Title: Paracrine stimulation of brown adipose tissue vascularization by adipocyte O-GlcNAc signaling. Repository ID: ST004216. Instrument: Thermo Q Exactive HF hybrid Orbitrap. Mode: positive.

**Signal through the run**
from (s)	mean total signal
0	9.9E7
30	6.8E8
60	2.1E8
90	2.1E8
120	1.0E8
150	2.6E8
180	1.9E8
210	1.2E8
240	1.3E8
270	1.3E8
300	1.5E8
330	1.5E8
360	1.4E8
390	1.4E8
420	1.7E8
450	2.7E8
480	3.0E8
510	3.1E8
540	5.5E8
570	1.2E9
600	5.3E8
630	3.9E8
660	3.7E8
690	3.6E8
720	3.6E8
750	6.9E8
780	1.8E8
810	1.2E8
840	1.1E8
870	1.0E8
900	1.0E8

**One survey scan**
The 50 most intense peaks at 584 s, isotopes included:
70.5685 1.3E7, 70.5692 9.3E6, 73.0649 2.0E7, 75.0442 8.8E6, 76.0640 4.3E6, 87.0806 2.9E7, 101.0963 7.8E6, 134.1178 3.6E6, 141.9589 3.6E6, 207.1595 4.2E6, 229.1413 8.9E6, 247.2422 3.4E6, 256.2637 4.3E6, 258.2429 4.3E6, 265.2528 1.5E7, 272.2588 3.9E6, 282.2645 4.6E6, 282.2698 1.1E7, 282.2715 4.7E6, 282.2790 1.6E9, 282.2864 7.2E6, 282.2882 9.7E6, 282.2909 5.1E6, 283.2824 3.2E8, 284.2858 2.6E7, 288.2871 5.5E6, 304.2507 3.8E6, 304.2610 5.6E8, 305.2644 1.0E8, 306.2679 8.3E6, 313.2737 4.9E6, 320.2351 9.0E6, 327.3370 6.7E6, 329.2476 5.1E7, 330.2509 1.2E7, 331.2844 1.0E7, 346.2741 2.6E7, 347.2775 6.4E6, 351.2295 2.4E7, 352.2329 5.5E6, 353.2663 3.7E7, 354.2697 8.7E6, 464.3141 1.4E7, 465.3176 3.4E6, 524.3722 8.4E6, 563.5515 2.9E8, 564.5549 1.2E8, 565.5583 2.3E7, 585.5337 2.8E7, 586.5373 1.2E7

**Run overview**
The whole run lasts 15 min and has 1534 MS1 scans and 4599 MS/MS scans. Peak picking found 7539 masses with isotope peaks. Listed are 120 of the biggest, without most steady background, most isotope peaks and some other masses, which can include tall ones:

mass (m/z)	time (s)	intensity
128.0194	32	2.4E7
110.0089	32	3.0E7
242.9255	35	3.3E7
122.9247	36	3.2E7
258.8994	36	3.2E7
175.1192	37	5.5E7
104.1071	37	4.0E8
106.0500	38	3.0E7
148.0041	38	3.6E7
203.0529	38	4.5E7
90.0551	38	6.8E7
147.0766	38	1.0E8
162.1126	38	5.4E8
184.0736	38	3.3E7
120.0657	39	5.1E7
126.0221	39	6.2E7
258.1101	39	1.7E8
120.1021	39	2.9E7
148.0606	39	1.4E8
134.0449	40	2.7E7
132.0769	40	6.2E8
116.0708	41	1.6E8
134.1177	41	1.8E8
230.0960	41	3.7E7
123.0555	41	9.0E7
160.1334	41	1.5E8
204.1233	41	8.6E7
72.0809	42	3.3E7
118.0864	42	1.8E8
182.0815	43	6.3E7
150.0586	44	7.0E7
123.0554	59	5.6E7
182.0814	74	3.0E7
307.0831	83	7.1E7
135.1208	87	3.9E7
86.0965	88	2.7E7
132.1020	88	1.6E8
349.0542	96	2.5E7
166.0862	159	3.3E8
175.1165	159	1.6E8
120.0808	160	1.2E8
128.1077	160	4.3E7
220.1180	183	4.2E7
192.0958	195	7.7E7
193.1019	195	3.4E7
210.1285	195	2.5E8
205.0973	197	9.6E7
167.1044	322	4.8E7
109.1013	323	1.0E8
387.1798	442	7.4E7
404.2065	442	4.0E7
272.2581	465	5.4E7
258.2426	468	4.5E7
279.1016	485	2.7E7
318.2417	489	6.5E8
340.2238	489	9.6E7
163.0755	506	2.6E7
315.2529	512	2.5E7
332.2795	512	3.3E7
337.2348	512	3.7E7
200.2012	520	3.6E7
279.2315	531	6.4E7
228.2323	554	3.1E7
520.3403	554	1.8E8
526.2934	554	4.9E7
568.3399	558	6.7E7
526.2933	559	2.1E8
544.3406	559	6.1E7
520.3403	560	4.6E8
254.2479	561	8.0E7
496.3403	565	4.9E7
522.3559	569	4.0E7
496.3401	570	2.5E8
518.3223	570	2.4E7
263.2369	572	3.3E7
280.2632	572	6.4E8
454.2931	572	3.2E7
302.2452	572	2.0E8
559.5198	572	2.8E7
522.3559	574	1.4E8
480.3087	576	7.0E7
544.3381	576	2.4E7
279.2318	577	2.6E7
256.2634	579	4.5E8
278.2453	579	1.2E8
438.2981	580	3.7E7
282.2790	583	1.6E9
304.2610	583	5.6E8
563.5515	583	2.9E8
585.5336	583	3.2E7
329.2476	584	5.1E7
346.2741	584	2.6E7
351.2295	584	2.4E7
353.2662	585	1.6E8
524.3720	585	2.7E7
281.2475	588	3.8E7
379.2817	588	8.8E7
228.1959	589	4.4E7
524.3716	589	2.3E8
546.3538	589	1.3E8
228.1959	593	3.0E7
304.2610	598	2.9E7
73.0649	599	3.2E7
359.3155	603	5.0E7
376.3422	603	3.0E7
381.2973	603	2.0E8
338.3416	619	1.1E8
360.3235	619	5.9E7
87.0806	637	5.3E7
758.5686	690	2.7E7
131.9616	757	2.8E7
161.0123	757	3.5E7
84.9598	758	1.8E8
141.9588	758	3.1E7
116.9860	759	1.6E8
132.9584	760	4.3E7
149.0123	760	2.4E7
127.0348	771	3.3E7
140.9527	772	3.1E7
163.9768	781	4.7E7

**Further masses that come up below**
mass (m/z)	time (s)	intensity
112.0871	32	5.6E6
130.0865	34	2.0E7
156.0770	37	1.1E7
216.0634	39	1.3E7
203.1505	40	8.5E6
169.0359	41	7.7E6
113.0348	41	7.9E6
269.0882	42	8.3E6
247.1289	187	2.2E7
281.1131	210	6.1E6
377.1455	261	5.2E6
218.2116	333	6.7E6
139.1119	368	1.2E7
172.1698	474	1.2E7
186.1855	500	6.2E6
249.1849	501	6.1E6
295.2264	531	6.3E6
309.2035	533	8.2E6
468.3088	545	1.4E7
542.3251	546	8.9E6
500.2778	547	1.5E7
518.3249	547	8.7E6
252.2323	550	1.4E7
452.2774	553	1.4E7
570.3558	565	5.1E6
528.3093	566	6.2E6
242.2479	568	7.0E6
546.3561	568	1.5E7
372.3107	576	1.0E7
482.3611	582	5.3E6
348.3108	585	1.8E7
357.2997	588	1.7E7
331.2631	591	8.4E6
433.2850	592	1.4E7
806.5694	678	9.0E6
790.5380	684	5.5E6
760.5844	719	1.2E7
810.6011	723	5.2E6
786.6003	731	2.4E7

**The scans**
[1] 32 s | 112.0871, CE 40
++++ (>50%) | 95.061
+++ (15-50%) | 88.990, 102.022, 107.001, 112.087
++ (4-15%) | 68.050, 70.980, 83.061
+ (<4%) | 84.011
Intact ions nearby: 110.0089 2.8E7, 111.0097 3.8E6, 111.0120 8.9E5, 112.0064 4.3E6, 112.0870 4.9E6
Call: Tentatively Histamine, NCCc1c[nH]cn1 (C5H9N3, [M+H]+). Class: Organonitrogen compounds.
Candidates for C5H9N3 [M+H]+, with the chance of each:
  Histamine, NCCc1c[nH]cn1, p=67%
  not listed, p=33%
Peak assignments:
  68.050 C4H6N+ loss of CH4N2
  83.061 C4H7N2+ loss of CH3N
  95.061 C5H7N2+ loss of NH3
  112.087 C5H10N3+ precursor

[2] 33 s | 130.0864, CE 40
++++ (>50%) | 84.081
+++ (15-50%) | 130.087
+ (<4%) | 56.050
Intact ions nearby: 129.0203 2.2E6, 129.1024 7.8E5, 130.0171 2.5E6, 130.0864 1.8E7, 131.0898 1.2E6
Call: Tentatively Pipecolic acid, O=C(O)C1CCCCN1 (C6H11NO2, [M+H]+). Class: Carboxylic acids and derivatives.
Candidates for C6H11NO2 [M+H]+, with the chance of each:
  Pipecolic acid, O=C(O)C1CCCCN1, p=52%
  not listed, p=48%
Peak assignments:
  84.081 C5H10N+ loss of CH2O2
  130.087 C6H12NO2+ precursor

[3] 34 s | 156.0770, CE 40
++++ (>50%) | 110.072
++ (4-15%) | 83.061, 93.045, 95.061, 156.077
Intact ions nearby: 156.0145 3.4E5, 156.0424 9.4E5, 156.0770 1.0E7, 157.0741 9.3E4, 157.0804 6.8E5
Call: [M+H]+ of histidine (C6H9N3O2); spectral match. NC(Cc1cnc[nH]1)C(=O)O. Compound class: Carboxylic acids and derivatives.
Peak assignments:
  83.061 C4H7N2+ loss of C2H3NO2
  93.045 C5H5N2+ loss of CH5NO2
  95.061 C5H7N2+ loss of CH3NO2
  110.072 C5H8N3+ histidine immonium
  156.077 C6H10N3O2+ precursor

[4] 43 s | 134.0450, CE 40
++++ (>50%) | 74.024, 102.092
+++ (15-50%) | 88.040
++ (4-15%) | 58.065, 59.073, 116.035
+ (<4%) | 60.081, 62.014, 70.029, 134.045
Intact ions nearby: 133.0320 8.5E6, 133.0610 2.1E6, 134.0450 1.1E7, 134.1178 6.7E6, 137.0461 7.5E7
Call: [M+H]+ of C4H7NO4: Aspartic acid, NC(CC(=O)O)C(=O)O. Class: Carboxylic acids and derivatives.
Candidates for C4H7NO4 [M+H]+, with the chance of each:
  Aspartic acid, NC(CC(=O)O)C(=O)O, p=98%
  not listed, p=2%
Peak assignments:
  74.024 C2H4NO2+ loss of C2H4O2
  88.040 C3H6NO2+ loss of CH2O2
  116.035 C4H6NO3+ loss of H2O
  134.045 C4H8NO4+ precursor

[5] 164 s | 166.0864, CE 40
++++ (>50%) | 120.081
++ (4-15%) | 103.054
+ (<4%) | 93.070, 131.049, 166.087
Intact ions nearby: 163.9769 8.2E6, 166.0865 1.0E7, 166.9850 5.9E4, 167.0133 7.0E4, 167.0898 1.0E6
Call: Neutral formula C9H11NO2 ([M+H]+); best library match Phenylalanine, SMILES NC(Cc1ccccc1)C(=O)O. Compound class: Organic acids and derivatives > Carboxylic acids and derivatives.
Peak assignments:
  93.070 C7H9+ loss of C2H3NO2
  103.054 C8H7+ loss of CH5NO2
  120.081 C8H10N+ loss of CH2O2
  131.049 C9H7O+ loss of H2O + NH3
  166.087 C9H12NO2+ precursor

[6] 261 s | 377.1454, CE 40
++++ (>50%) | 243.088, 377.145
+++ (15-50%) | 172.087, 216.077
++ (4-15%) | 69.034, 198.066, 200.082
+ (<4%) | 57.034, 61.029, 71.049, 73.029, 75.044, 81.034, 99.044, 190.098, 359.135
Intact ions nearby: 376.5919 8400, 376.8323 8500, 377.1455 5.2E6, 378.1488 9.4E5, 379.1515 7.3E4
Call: Neutral formula C17H20N4O6 ([M+H]+); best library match Riboflavin, SMILES Cc1cc2nc3c(=O)[nH]c(=O)nc-3n(CC(O)C(O)C(O)CO)c2cc1C. Regioisomers cannot be ruled out by MS2. Belongs to Pteridines and derivatives.
Peak assignments:
  57.034 C3H5O+
  61.029 C2H5O2+
  69.034 C4H5O+
  71.049 C4H7O+
  73.029 C3H5O2+
  75.044 C3H7O2+
  81.034 C5H5O+
  99.044 C5H7O2+
  172.087 C10H10N3+
  190.098 C10H12N3O+
  198.066 C11H8N3O+
  200.082 C11H10N3O+
  216.077 C11H10N3O2+
  359.135 C17H19N4O5+ loss of H2O
  377.145 C17H21N4O6+ precursor

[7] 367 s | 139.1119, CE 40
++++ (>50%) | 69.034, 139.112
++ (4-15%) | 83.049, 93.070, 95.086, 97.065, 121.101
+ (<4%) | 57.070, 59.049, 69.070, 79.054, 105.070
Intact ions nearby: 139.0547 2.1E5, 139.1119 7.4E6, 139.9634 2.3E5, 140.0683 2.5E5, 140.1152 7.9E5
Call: Isophorone, C9H14O, [M+H]+, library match (level 2). SMILES CC1=CC(=O)CC(C)(C)C1 Regioisomers cannot be ruled out by MS2. Compound class: Organic oxygen compounds / Organooxygen compounds.
Peak assignments:
  69.034 C4H5O+ loss of C5H10
  79.054 C6H7+ loss of C3H8O
  83.049 C5H7O+ loss of C4H8
  93.070 C7H9+ loss of C2H6O
  95.086 C7H11+ loss of C2H4O
  97.065 C6H9O+ loss of C3H6
  105.070 C8H9+
  121.101 C9H13+ loss of H2O
  139.112 C9H15O+ precursor

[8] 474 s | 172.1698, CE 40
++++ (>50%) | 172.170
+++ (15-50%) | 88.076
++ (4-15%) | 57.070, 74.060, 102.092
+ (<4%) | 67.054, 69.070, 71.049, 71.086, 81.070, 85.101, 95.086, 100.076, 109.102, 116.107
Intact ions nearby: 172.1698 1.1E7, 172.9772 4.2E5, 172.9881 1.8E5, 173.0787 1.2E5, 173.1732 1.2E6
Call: Likely Decanamide, CCCCCCCCCC(N)=O (C10H21NO, [M+H]+). Class: Fatty Acyls.
Candidates for C10H21NO [M+H]+, with the chance of each:
  Decanamide, CCCCCCCCCC(N)=O, p=74%
  not listed, p=26%
Peak assignments:
  57.070 C4H9+
  67.054 C5H7+
  69.070 C5H9+
  71.049 C4H7O+
  71.086 C5H11+
  74.060 C3H8NO+ loss of C7H14
  85.101 C6H13+ loss of C4H9NO
  88.076 C4H10NO+ loss of C6H12
  95.086 C7H11+
  102.092 C5H12NO+ loss of C5H10
  109.102 C8H13+
  116.107 C6H14NO+ loss of C4H8
  172.170 C10H22NO+ precursor

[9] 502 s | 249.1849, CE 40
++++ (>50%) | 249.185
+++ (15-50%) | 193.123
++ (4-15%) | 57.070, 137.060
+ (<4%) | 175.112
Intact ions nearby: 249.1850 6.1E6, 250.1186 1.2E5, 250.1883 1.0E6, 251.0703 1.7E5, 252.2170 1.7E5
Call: Likely 3',5'-Bis(tert-butyl)-4'-hydroxyacetophenone, CC(=O)c1cc(C(C)(C)C)c(O)c(C(C)(C)C)c1 (C16H24O2, [M+H]+).
Candidates for C16H24O2 [M+H]+, with the chance of each:
  3',5'-Bis(tert-butyl)-4'-hydroxyacetophenone, CC(=O)c1cc(C(C)(C)C)c(O)c(C(C)(C)C)c1, p=76%
  1-(3,5-ditert-butyl-2-hydroxyphenyl)ethanone, CC(=O)c1cc(C(C)(C)C)cc(C(C)(C)C)c1O, p=3%
  7-tert-butyl-2,2,8-trimethyl-3,4-dihydrochromen-6-ol, Cc1c2c(cc(O)c1C(C)(C)C)CCC(C)(C)O2, p=3%
  not listed, p=18%
Peak assignments:
  57.070 C4H9+
  137.060 C8H9O2+
  193.123 C12H17O2+ loss of C4H8
  249.185 C16H25O2+ precursor

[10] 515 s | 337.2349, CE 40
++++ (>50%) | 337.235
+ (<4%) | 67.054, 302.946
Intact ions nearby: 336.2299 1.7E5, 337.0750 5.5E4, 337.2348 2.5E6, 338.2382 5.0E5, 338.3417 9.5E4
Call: A weak lead: FA 18:1;O2, C18H34O4, [M+Na]+. Another ion of the same compound would help confirm this.
Peak assignments:
  67.054 C5H7+
  337.235 C18H34NaO4+ precursor

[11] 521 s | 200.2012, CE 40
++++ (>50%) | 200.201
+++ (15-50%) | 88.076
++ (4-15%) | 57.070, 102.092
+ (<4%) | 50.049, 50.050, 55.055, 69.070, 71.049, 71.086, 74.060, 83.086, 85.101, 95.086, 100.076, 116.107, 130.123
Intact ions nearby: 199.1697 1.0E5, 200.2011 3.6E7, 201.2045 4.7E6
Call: [M+H]+ of C12H25NO; probably Dodecanamide, CCCCCCCCCCCC(N)=O or a near isomer. Class: Fatty Acyls.
Peak assignments:
  55.055 C4H7+
  57.070 C4H9+
  69.070 C5H9+
  71.049 C4H7O+
  71.086 C5H11+
  74.060 C3H8NO+
  83.086 C6H11+
  85.101 C6H13+
  88.076 C4H10NO+
  95.086 C7H11+
  100.076 C5H10NO+
  102.092 C5H12NO+ loss of C7H14
  116.107 C6H14NO+ loss of C6H12
  130.123 C7H16NO+ loss of C5H10
  200.201 C12H26NO+ precursor

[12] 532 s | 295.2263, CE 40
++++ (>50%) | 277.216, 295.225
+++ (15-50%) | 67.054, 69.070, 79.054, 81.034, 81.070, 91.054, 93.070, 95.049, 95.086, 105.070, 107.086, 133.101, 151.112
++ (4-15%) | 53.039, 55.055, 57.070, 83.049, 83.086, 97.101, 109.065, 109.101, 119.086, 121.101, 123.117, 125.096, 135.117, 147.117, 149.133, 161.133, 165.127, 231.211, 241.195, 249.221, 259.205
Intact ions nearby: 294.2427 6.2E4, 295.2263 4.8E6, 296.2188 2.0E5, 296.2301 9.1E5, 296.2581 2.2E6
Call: FA 18:3;O, C18H30O3, [M+H]+ (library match). Only the carbons, unsaturation and extra oxygens of the chain are known. Class: fatty acid.
Peak assignments:
  55.055 C4H7+
  57.070 C4H9+
  67.054 C5H7+
  69.070 C5H9+
  79.054 C6H7+
  81.034 C5H5O+
  81.070 C6H9+
  83.049 C5H7O+
  83.086 C6H11+
  91.054 C7H7+
  93.070 C7H9+
  95.049 C6H7O+
  95.086 C7H11+
  97.101 C7H13+
  105.070 C8H9+
  107.086 C8H11+
  109.065 C7H9O+
  109.101 C8H13+
  119.086 C9H11+
  121.101 C9H13+
  123.117 C9H15+
  125.096 C8H13O+
  133.101 C10H13+
  135.117 C10H15+
  147.117 C11H15+
  149.133 C11H17+
  151.112 C10H15O+
  161.133 C12H17+
  165.127 C11H17O+
  231.211 C17H27+ loss of CH2O2 + H2O
  249.221 C17H29O+ loss of CH2O2
  277.216 C18H29O2+ loss of H2O
  295.225 C18H31O3+ precursor

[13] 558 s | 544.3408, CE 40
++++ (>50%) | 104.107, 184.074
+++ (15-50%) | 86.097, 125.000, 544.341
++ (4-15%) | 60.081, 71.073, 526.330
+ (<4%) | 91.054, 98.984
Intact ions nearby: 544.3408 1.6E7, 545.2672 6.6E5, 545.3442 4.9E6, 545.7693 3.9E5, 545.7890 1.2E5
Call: Fragments are those of a lysophosphatidylcholine. Mass fits LPC 20:4, C28H50NO7P, as [M+H]+. The chain is known only by its carbons and double bonds.
Peak assignments:
  60.081 C3H10N+
  86.097 C5H12N+
  104.107 C5H14NO+
  125.000 C2H6O4P+
  184.074 C5H15NO4P+
  526.330 C28H49NO6P+ loss of H2O
  544.341 C28H51NO7P+ precursor

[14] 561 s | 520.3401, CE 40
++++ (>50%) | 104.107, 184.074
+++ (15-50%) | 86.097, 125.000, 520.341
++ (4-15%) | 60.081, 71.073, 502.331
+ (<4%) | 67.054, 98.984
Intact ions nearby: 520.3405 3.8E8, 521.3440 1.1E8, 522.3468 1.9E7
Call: Lipid: LPC 18:2 (C26H50NO7P, [M+H]+).
Peak assignments:
  60.081 C3H10N+
  86.097 C5H12N+
  104.107 C5H14NO+
  125.000 C2H6O4P+
  184.074 C5H15NO4P+
  502.331 C26H49NO6P+ loss of H2O
  520.341 C26H51NO7P+ precursor

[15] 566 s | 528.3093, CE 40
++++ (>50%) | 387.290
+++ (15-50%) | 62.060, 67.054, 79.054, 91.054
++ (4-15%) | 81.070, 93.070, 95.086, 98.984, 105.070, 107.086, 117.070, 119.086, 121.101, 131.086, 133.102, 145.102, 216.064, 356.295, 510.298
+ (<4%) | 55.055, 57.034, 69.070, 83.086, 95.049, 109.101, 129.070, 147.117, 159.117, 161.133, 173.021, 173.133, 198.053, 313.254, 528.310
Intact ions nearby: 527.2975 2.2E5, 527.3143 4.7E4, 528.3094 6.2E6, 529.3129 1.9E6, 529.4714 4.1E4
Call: Lipid: LPE 22:5 (C27H46NO7P, [M+H]+).
Peak assignments:
  62.060 C2H8NO+
  67.054 C5H7+
  79.054 C6H7+
  81.070 C6H9+
  91.054 C7H7+
  93.070 C7H9+
  95.086 C7H11+
  98.984 H4O4P+
  105.070 C8H9+
  107.086 C8H11+
  117.070 C9H9+
  119.086 C9H11+
  121.101 C9H13+
  131.086 C10H11+
  133.102 C10H13+
  145.102 C11H13+
  216.064 C5H15NO6P+
  356.295 C24H38NO+
  387.290 C25H39O3+
  510.298 C27H45NO6P+ loss of H2O
  528.310 C27H47NO7P+ precursor

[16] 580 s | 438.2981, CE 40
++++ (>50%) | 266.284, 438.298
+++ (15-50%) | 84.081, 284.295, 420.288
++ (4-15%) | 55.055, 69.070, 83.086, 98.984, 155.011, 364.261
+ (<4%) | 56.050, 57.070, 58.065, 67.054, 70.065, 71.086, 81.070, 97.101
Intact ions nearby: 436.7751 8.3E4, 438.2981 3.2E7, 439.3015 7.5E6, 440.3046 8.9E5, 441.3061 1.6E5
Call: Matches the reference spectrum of LPE O-16:1: C21H44NO6P, ion [M+H]+. The chain is known only by its carbons and double bonds.
Peak assignments:
  81.070 C6H9+
  83.086 C6H11+
  84.081 C5H10N+
  97.101 C7H13+
  98.984 H4O4P+
  155.011 C3H8O5P+
  266.284 C18H36N+
  284.295 C18H38NO+
  364.261 C18H39NO4P+ loss of C3H6O2
  420.288 C21H43NO5P+ loss of H2O
  438.298 C21H45NO6P+ precursor

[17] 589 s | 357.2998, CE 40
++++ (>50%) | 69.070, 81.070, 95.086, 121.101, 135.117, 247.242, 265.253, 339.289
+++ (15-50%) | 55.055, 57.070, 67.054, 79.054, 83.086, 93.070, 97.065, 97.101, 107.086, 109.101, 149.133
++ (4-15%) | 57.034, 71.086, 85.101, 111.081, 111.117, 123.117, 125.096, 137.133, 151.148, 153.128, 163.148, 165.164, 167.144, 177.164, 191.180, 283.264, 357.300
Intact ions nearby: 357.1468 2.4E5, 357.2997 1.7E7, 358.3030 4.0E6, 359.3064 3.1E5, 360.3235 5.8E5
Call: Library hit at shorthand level: MG 18:1 | C21H40O4 | [M+H]+. Double-bond position and branching are not determined.
Peak assignments:
  55.055 C4H7+
  57.034 C3H5O+
  57.070 C4H9+
  67.054 C5H7+
  69.070 C5H9+
  71.086 C5H11+
  79.054 C6H7+
  81.070 C6H9+
  83.086 C6H11+
  85.101 C6H13+
  93.070 C7H9+
  95.086 C7H11+
  97.065 C6H9O+
  97.101 C7H13+
  107.086 C8H11+
  109.101 C8H13+
  111.081 C7H11O+
  111.117 C8H15+
  121.101 C9H13+
  123.117 C9H15+
  125.096 C8H13O+
  135.117 C10H15+
  137.133 C10H17+
  149.133 C11H17+
  151.148 C11H19+
  153.128 C10H17O+
  163.148 C12H19+
  165.164 C12H21+
  167.144 C11H19O+
  177.164 C13H21+
  191.180 C14H23+
  247.242 C18H31+
  265.253 C18H33O+ loss of C3H8O3
  283.264 C18H35O2+ loss of C3H6O2
  339.289 C21H39O3+ loss of H2O
  357.300 C21H41O4+ precursor

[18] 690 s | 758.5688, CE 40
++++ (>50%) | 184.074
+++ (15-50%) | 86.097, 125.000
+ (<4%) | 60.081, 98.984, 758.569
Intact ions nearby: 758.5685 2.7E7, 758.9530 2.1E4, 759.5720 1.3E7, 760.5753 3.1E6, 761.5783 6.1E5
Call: Fragments are those of a phosphatidylcholine. Mass fits PC 34:2, C42H80NO8P, as [M+H]+. Sum composition; the individual chains are not resolved.
Peak assignments:
  86.097 C5H12N+
  125.000 C2H6O4P+
  184.074 C5H15NO4P+
  758.569 C42H81NO8P+ precursor

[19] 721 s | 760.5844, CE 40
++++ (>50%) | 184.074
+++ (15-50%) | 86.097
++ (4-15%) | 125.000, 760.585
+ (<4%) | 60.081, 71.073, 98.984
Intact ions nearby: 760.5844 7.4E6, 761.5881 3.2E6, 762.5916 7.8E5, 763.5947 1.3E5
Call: PC 34:1, C42H82NO8P, [M+H]+; phosphatidylcholine by its class-specific fragments.
Peak assignments:
  86.097 C5H12N+
  125.000 C2H6O4P+
  184.074 C5H15NO4P+
  760.585 C42H83NO8P+ precursor

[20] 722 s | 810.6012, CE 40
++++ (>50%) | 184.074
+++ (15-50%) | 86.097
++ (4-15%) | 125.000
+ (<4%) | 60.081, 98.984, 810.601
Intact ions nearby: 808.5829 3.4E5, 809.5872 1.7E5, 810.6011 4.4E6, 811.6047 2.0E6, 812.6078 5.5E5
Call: phosphatidylcholine; PC 38:4; C46H84NO8P; [M+H]+. Sum composition; the individual chains are not resolved.
Peak assignments:
  86.097 C5H12N+
  125.000 C2H6O4P+
  184.074 C5H15NO4P+
  810.601 C46H85NO8P+ precursor

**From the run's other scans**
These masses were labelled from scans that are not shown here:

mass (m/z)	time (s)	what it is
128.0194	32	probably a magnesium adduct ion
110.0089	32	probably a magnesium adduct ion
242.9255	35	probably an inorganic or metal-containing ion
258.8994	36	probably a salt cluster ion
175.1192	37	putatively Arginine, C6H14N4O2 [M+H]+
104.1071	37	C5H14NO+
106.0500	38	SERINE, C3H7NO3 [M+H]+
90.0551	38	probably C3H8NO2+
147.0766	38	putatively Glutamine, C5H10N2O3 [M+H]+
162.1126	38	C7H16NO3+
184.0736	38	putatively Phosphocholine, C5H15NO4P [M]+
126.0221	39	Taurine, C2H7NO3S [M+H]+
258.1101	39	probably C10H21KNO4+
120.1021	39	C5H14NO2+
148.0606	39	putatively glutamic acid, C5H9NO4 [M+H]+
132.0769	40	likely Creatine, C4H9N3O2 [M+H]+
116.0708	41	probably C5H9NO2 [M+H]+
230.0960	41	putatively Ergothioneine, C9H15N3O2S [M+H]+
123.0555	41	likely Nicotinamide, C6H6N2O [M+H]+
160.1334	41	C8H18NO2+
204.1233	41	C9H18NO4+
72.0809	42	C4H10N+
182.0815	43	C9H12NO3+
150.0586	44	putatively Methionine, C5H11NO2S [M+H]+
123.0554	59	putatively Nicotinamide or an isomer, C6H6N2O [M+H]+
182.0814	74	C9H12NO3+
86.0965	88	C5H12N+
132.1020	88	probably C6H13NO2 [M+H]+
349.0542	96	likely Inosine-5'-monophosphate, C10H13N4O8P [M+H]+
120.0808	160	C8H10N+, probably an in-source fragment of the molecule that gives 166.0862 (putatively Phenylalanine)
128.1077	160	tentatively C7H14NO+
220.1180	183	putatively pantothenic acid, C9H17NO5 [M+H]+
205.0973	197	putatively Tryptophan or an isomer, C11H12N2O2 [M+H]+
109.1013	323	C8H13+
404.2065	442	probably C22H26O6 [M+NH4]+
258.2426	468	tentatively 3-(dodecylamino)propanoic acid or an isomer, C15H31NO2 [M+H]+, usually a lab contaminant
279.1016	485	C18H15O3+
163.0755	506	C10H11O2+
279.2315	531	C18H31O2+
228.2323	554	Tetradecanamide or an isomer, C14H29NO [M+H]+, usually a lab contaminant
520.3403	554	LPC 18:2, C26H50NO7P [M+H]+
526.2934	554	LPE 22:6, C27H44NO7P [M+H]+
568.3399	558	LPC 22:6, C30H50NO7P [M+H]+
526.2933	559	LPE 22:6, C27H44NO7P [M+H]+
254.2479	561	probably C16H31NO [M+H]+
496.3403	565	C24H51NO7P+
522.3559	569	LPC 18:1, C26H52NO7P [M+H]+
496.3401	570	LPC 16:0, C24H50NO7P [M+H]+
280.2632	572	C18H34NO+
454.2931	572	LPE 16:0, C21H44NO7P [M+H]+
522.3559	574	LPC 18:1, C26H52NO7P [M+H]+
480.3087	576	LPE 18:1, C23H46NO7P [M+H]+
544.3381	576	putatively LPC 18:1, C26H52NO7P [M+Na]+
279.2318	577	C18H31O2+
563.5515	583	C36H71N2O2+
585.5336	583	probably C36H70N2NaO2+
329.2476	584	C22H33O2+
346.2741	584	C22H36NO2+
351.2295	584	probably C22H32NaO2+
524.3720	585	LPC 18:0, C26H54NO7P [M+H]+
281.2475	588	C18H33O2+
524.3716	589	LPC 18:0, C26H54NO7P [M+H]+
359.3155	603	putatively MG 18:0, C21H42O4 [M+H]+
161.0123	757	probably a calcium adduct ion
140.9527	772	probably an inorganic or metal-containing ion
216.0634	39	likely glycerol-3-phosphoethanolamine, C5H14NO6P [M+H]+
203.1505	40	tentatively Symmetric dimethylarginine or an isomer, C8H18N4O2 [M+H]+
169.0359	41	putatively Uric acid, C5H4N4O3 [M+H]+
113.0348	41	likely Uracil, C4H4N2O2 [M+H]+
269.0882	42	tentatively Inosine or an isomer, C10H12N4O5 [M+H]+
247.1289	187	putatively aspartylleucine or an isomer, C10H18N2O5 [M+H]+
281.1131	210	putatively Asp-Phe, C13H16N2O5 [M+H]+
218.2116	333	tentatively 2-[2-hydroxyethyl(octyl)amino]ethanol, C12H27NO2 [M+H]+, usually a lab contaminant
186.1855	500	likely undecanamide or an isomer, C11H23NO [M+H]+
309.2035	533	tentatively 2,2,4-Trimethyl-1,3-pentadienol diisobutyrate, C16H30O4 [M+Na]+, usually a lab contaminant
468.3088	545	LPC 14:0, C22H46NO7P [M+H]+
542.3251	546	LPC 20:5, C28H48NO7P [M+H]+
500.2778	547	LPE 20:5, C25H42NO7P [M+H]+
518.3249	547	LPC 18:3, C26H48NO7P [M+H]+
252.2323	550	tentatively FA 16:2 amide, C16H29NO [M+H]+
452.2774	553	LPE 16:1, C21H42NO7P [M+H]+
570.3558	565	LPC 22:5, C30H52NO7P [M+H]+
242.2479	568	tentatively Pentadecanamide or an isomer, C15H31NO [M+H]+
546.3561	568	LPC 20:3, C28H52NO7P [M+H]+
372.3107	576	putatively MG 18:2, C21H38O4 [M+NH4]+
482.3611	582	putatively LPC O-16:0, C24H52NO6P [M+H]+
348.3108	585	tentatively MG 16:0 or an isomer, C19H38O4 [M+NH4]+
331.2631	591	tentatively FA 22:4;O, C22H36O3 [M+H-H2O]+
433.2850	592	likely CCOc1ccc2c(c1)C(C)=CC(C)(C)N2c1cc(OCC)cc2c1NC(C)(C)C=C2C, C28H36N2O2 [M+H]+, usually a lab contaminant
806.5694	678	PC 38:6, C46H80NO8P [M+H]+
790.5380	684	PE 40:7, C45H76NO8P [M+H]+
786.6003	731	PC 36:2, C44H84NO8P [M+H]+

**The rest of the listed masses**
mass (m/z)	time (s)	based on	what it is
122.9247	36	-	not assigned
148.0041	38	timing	probably [M+Na]+ of the molecule that gives 126.0221 (Taurine)
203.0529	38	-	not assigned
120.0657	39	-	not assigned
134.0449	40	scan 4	Aspartic acid, C4H7NO4 [M+H]+
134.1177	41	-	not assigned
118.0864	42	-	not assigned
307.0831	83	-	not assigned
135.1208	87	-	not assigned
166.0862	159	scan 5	putatively Phenylalanine, C9H11NO2 [M+H]+
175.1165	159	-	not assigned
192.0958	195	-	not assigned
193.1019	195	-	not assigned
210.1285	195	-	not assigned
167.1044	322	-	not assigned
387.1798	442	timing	probably [M+H]+ of the molecule that gives 404.2065 (C22H26O6)
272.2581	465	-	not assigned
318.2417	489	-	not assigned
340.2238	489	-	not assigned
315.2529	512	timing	probably [M+H]+ of the molecule that gives 337.2348 (tentatively FA 18:1;O2)
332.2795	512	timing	probably [M+NH4]+ of the molecule that gives 337.2348 (tentatively FA 18:1;O2)
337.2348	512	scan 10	tentatively FA 18:1;O2, C18H34O4 [M+Na]+
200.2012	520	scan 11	likely Dodecanamide or an isomer, C12H25NO [M+H]+, usually a lab contaminant
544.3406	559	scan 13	LPC 20:4, C28H50NO7P [M+H]+
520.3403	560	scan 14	LPC 18:2, C26H50NO7P [M+H]+
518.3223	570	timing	probably [M+Na]+ of the molecule that gives 496.3401 (LPC 16:0)
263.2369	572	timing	probably [M+H-NH3]+ of the molecule that gives 280.2632 (C18H33NO)
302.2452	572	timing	probably [M+Na]+ of the molecule that gives 280.2632 (C18H33NO)
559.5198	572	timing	probably [2M+H]+ of the molecule that gives 280.2632 (C18H33NO)
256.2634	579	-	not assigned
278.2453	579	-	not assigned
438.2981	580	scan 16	putatively LPE O-16:1, C21H44NO6P [M+H]+
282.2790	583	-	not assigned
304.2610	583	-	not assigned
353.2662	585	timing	probably [M+Na]+ of the molecule that gives 348.3108 (tentatively MG 16:0 or an isomer)
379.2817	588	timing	probably [M+Na]+ of the molecule that gives 357.2997 (putatively MG 18:1)
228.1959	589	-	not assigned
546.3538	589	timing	probably [M+Na]+ of the molecule that gives 524.3716 (LPC 18:0)
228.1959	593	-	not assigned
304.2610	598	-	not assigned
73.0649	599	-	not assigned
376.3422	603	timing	probably [M+NH4]+ of the molecule that gives 359.3155 (putatively MG 18:0)
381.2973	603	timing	probably [M+Na]+ of the molecule that gives 359.3155 (putatively MG 18:0)
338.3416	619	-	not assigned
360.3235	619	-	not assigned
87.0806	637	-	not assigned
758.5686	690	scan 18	PC 34:2, C42H80NO8P [M+H]+
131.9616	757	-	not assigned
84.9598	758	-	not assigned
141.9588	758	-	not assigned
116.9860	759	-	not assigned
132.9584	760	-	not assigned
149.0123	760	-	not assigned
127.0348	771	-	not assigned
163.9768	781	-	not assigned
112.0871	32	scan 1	tentatively Histamine, C5H9N3 [M+H]+
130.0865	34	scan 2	tentatively Pipecolic acid, C6H11NO2 [M+H]+
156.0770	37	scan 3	putatively histidine, C6H9N3O2 [M+H]+
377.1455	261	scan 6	putatively Riboflavin, C17H20N4O6 [M+H]+
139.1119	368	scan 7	putatively Isophorone, C9H14O [M+H]+
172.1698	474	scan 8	likely Decanamide, C10H21NO [M+H]+
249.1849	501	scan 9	likely 3',5'-Bis(tert-butyl)-4'-hydroxyacetophenone, C16H24O2 [M+H]+, usually a lab contaminant
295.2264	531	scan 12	putatively FA 18:3;O, C18H30O3 [M+H]+
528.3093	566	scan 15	LPE 22:5, C27H46NO7P [M+H]+
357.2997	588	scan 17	putatively MG 18:1, C21H40O4 [M+H]+
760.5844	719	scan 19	PC 34:1, C42H82NO8P [M+H]+
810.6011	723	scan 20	PC 38:4, C46H84NO8P [M+H]+

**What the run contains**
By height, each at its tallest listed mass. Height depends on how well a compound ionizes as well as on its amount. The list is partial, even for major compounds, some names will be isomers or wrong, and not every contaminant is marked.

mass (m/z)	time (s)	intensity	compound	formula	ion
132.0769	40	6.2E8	likely Creatine	C4H9N3O2	[M+H]+
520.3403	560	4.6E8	LPC 18:2	C26H50NO7P	[M+H]+
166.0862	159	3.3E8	putatively Phenylalanine	C9H11NO2	[M+H]+
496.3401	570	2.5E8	LPC 16:0	C24H50NO7P	[M+H]+
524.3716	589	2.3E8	LPC 18:0	C26H54NO7P	[M+H]+
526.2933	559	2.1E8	LPE 22:6	C27H44NO7P	[M+H]+
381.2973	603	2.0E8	putatively MG 18:0	C21H42O4	probably [M+Na]+
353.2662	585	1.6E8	tentatively MG 16:0 or an isomer	C19H38O4	probably [M+Na]+
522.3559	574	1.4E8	LPC 18:1	C26H52NO7P	[M+H]+
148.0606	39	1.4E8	putatively glutamic acid	C5H9NO4	[M+H]+
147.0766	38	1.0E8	putatively Glutamine	C5H10N2O3	[M+H]+
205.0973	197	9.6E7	putatively Tryptophan or an isomer	C11H12N2O2	[M+H]+
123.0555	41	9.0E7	likely Nicotinamide	C6H6N2O	[M+H]+
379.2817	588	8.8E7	putatively MG 18:1	C21H40O4	probably [M+Na]+
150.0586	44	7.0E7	putatively Methionine	C5H11NO2S	[M+H]+
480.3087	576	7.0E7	LPE 18:1	C23H46NO7P	[M+H]+
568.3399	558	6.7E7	LPC 22:6	C30H50NO7P	[M+H]+
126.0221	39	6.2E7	Taurine	C2H7NO3S	[M+H]+
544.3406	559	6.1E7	LPC 20:4	C28H50NO7P	[M+H]+
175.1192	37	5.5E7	putatively Arginine	C6H14N4O2	[M+H]+
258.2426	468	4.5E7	tentatively 3-(dodecylamino)propanoic acid or an isomer, usually a lab contaminant	C15H31NO2	[M+H]+
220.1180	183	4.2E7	putatively pantothenic acid	C9H17NO5	[M+H]+
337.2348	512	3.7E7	tentatively FA 18:1;O2	C18H34O4	[M+Na]+
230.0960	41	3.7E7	putatively Ergothioneine	C9H15N3O2S	[M+H]+
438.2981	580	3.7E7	putatively LPE O-16:1	C21H44NO6P	[M+H]+
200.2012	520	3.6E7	likely Dodecanamide or an isomer, usually a lab contaminant	C12H25NO	[M+H]+
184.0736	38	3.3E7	putatively Phosphocholine	C5H15NO4P	[M]+
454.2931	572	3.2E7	LPE 16:0	C21H44NO7P	[M+H]+
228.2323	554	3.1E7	Tetradecanamide or an isomer, usually a lab contaminant	C14H29NO	[M+H]+
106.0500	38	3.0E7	SERINE	C3H7NO3	[M+H]+
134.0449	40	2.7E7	Aspartic acid	C4H7NO4	[M+H]+
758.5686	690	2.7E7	PC 34:2	C42H80NO8P	[M+H]+
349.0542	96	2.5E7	likely Inosine-5'-monophosphate	C10H13N4O8P	[M+H]+
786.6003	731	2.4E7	PC 36:2	C44H84NO8P	[M+H]+
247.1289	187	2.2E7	putatively aspartylleucine or an isomer	C10H18N2O5	[M+H]+
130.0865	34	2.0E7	tentatively Pipecolic acid	C6H11NO2	[M+H]+
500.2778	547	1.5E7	LPE 20:5	C25H42NO7P	[M+H]+
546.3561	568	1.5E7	LPC 20:3	C28H52NO7P	[M+H]+
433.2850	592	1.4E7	likely CCOc1ccc2c(c1)C(C)=CC(C)(C)N2c1cc(OCC)cc2c1NC(C)(C)C=C2C, usually a lab contaminant	C28H36N2O2	[M+H]+
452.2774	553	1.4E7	LPE 16:1	C21H42NO7P	[M+H]+
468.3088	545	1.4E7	LPC 14:0	C22H46NO7P	[M+H]+
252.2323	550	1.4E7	tentatively FA 16:2 amide	C16H29NO	[M+H]+
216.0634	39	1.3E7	likely glycerol-3-phosphoethanolamine	C5H14NO6P	[M+H]+
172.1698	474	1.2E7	likely Decanamide	C10H21NO	[M+H]+
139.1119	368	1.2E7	putatively Isophorone	C9H14O	[M+H]+
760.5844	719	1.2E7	PC 34:1	C42H82NO8P	[M+H]+
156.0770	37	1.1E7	putatively histidine	C6H9N3O2	[M+H]+
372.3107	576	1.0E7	putatively MG 18:2	C21H38O4	[M+NH4]+
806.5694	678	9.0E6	PC 38:6	C46H80NO8P	[M+H]+
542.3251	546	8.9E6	LPC 20:5	C28H48NO7P	[M+H]+
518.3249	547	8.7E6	LPC 18:3	C26H48NO7P	[M+H]+
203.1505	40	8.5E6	tentatively Symmetric dimethylarginine or an isomer	C8H18N4O2	[M+H]+
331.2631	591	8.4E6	tentatively FA 22:4;O	C22H36O3	[M+H-H2O]+
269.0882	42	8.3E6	tentatively Inosine or an isomer	C10H12N4O5	[M+H]+
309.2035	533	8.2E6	tentatively 2,2,4-Trimethyl-1,3-pentadienol diisobutyrate, usually a lab contaminant	C16H30O4	[M+Na]+
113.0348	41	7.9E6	likely Uracil	C4H4N2O2	[M+H]+
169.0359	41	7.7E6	putatively Uric acid	C5H4N4O3	[M+H]+
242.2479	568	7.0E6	tentatively Pentadecanamide or an isomer	C15H31NO	[M+H]+
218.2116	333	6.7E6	tentatively 2-[2-hydroxyethyl(octyl)amino]ethanol, usually a lab contaminant	C12H27NO2	[M+H]+
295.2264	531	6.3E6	putatively FA 18:3;O	C18H30O3	[M+H]+
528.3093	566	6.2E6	LPE 22:5	C27H46NO7P	[M+H]+
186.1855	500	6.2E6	likely undecanamide or an isomer	C11H23NO	[M+H]+
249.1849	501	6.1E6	likely 3',5'-Bis(tert-butyl)-4'-hydroxyacetophenone, usually a lab contaminant	C16H24O2	[M+H]+
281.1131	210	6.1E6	putatively Asp-Phe	C13H16N2O5	[M+H]+
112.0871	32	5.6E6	tentatively Histamine	C5H9N3	[M+H]+
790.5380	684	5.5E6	PE 40:7	C45H76NO8P	[M+H]+
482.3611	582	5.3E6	putatively LPC O-16:0	C24H52NO6P	[M+H]+
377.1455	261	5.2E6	putatively Riboflavin	C17H20N4O6	[M+H]+
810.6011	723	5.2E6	PC 38:4	C46H84NO8P	[M+H]+
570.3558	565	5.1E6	LPC 22:5	C30H52NO7P	[M+H]+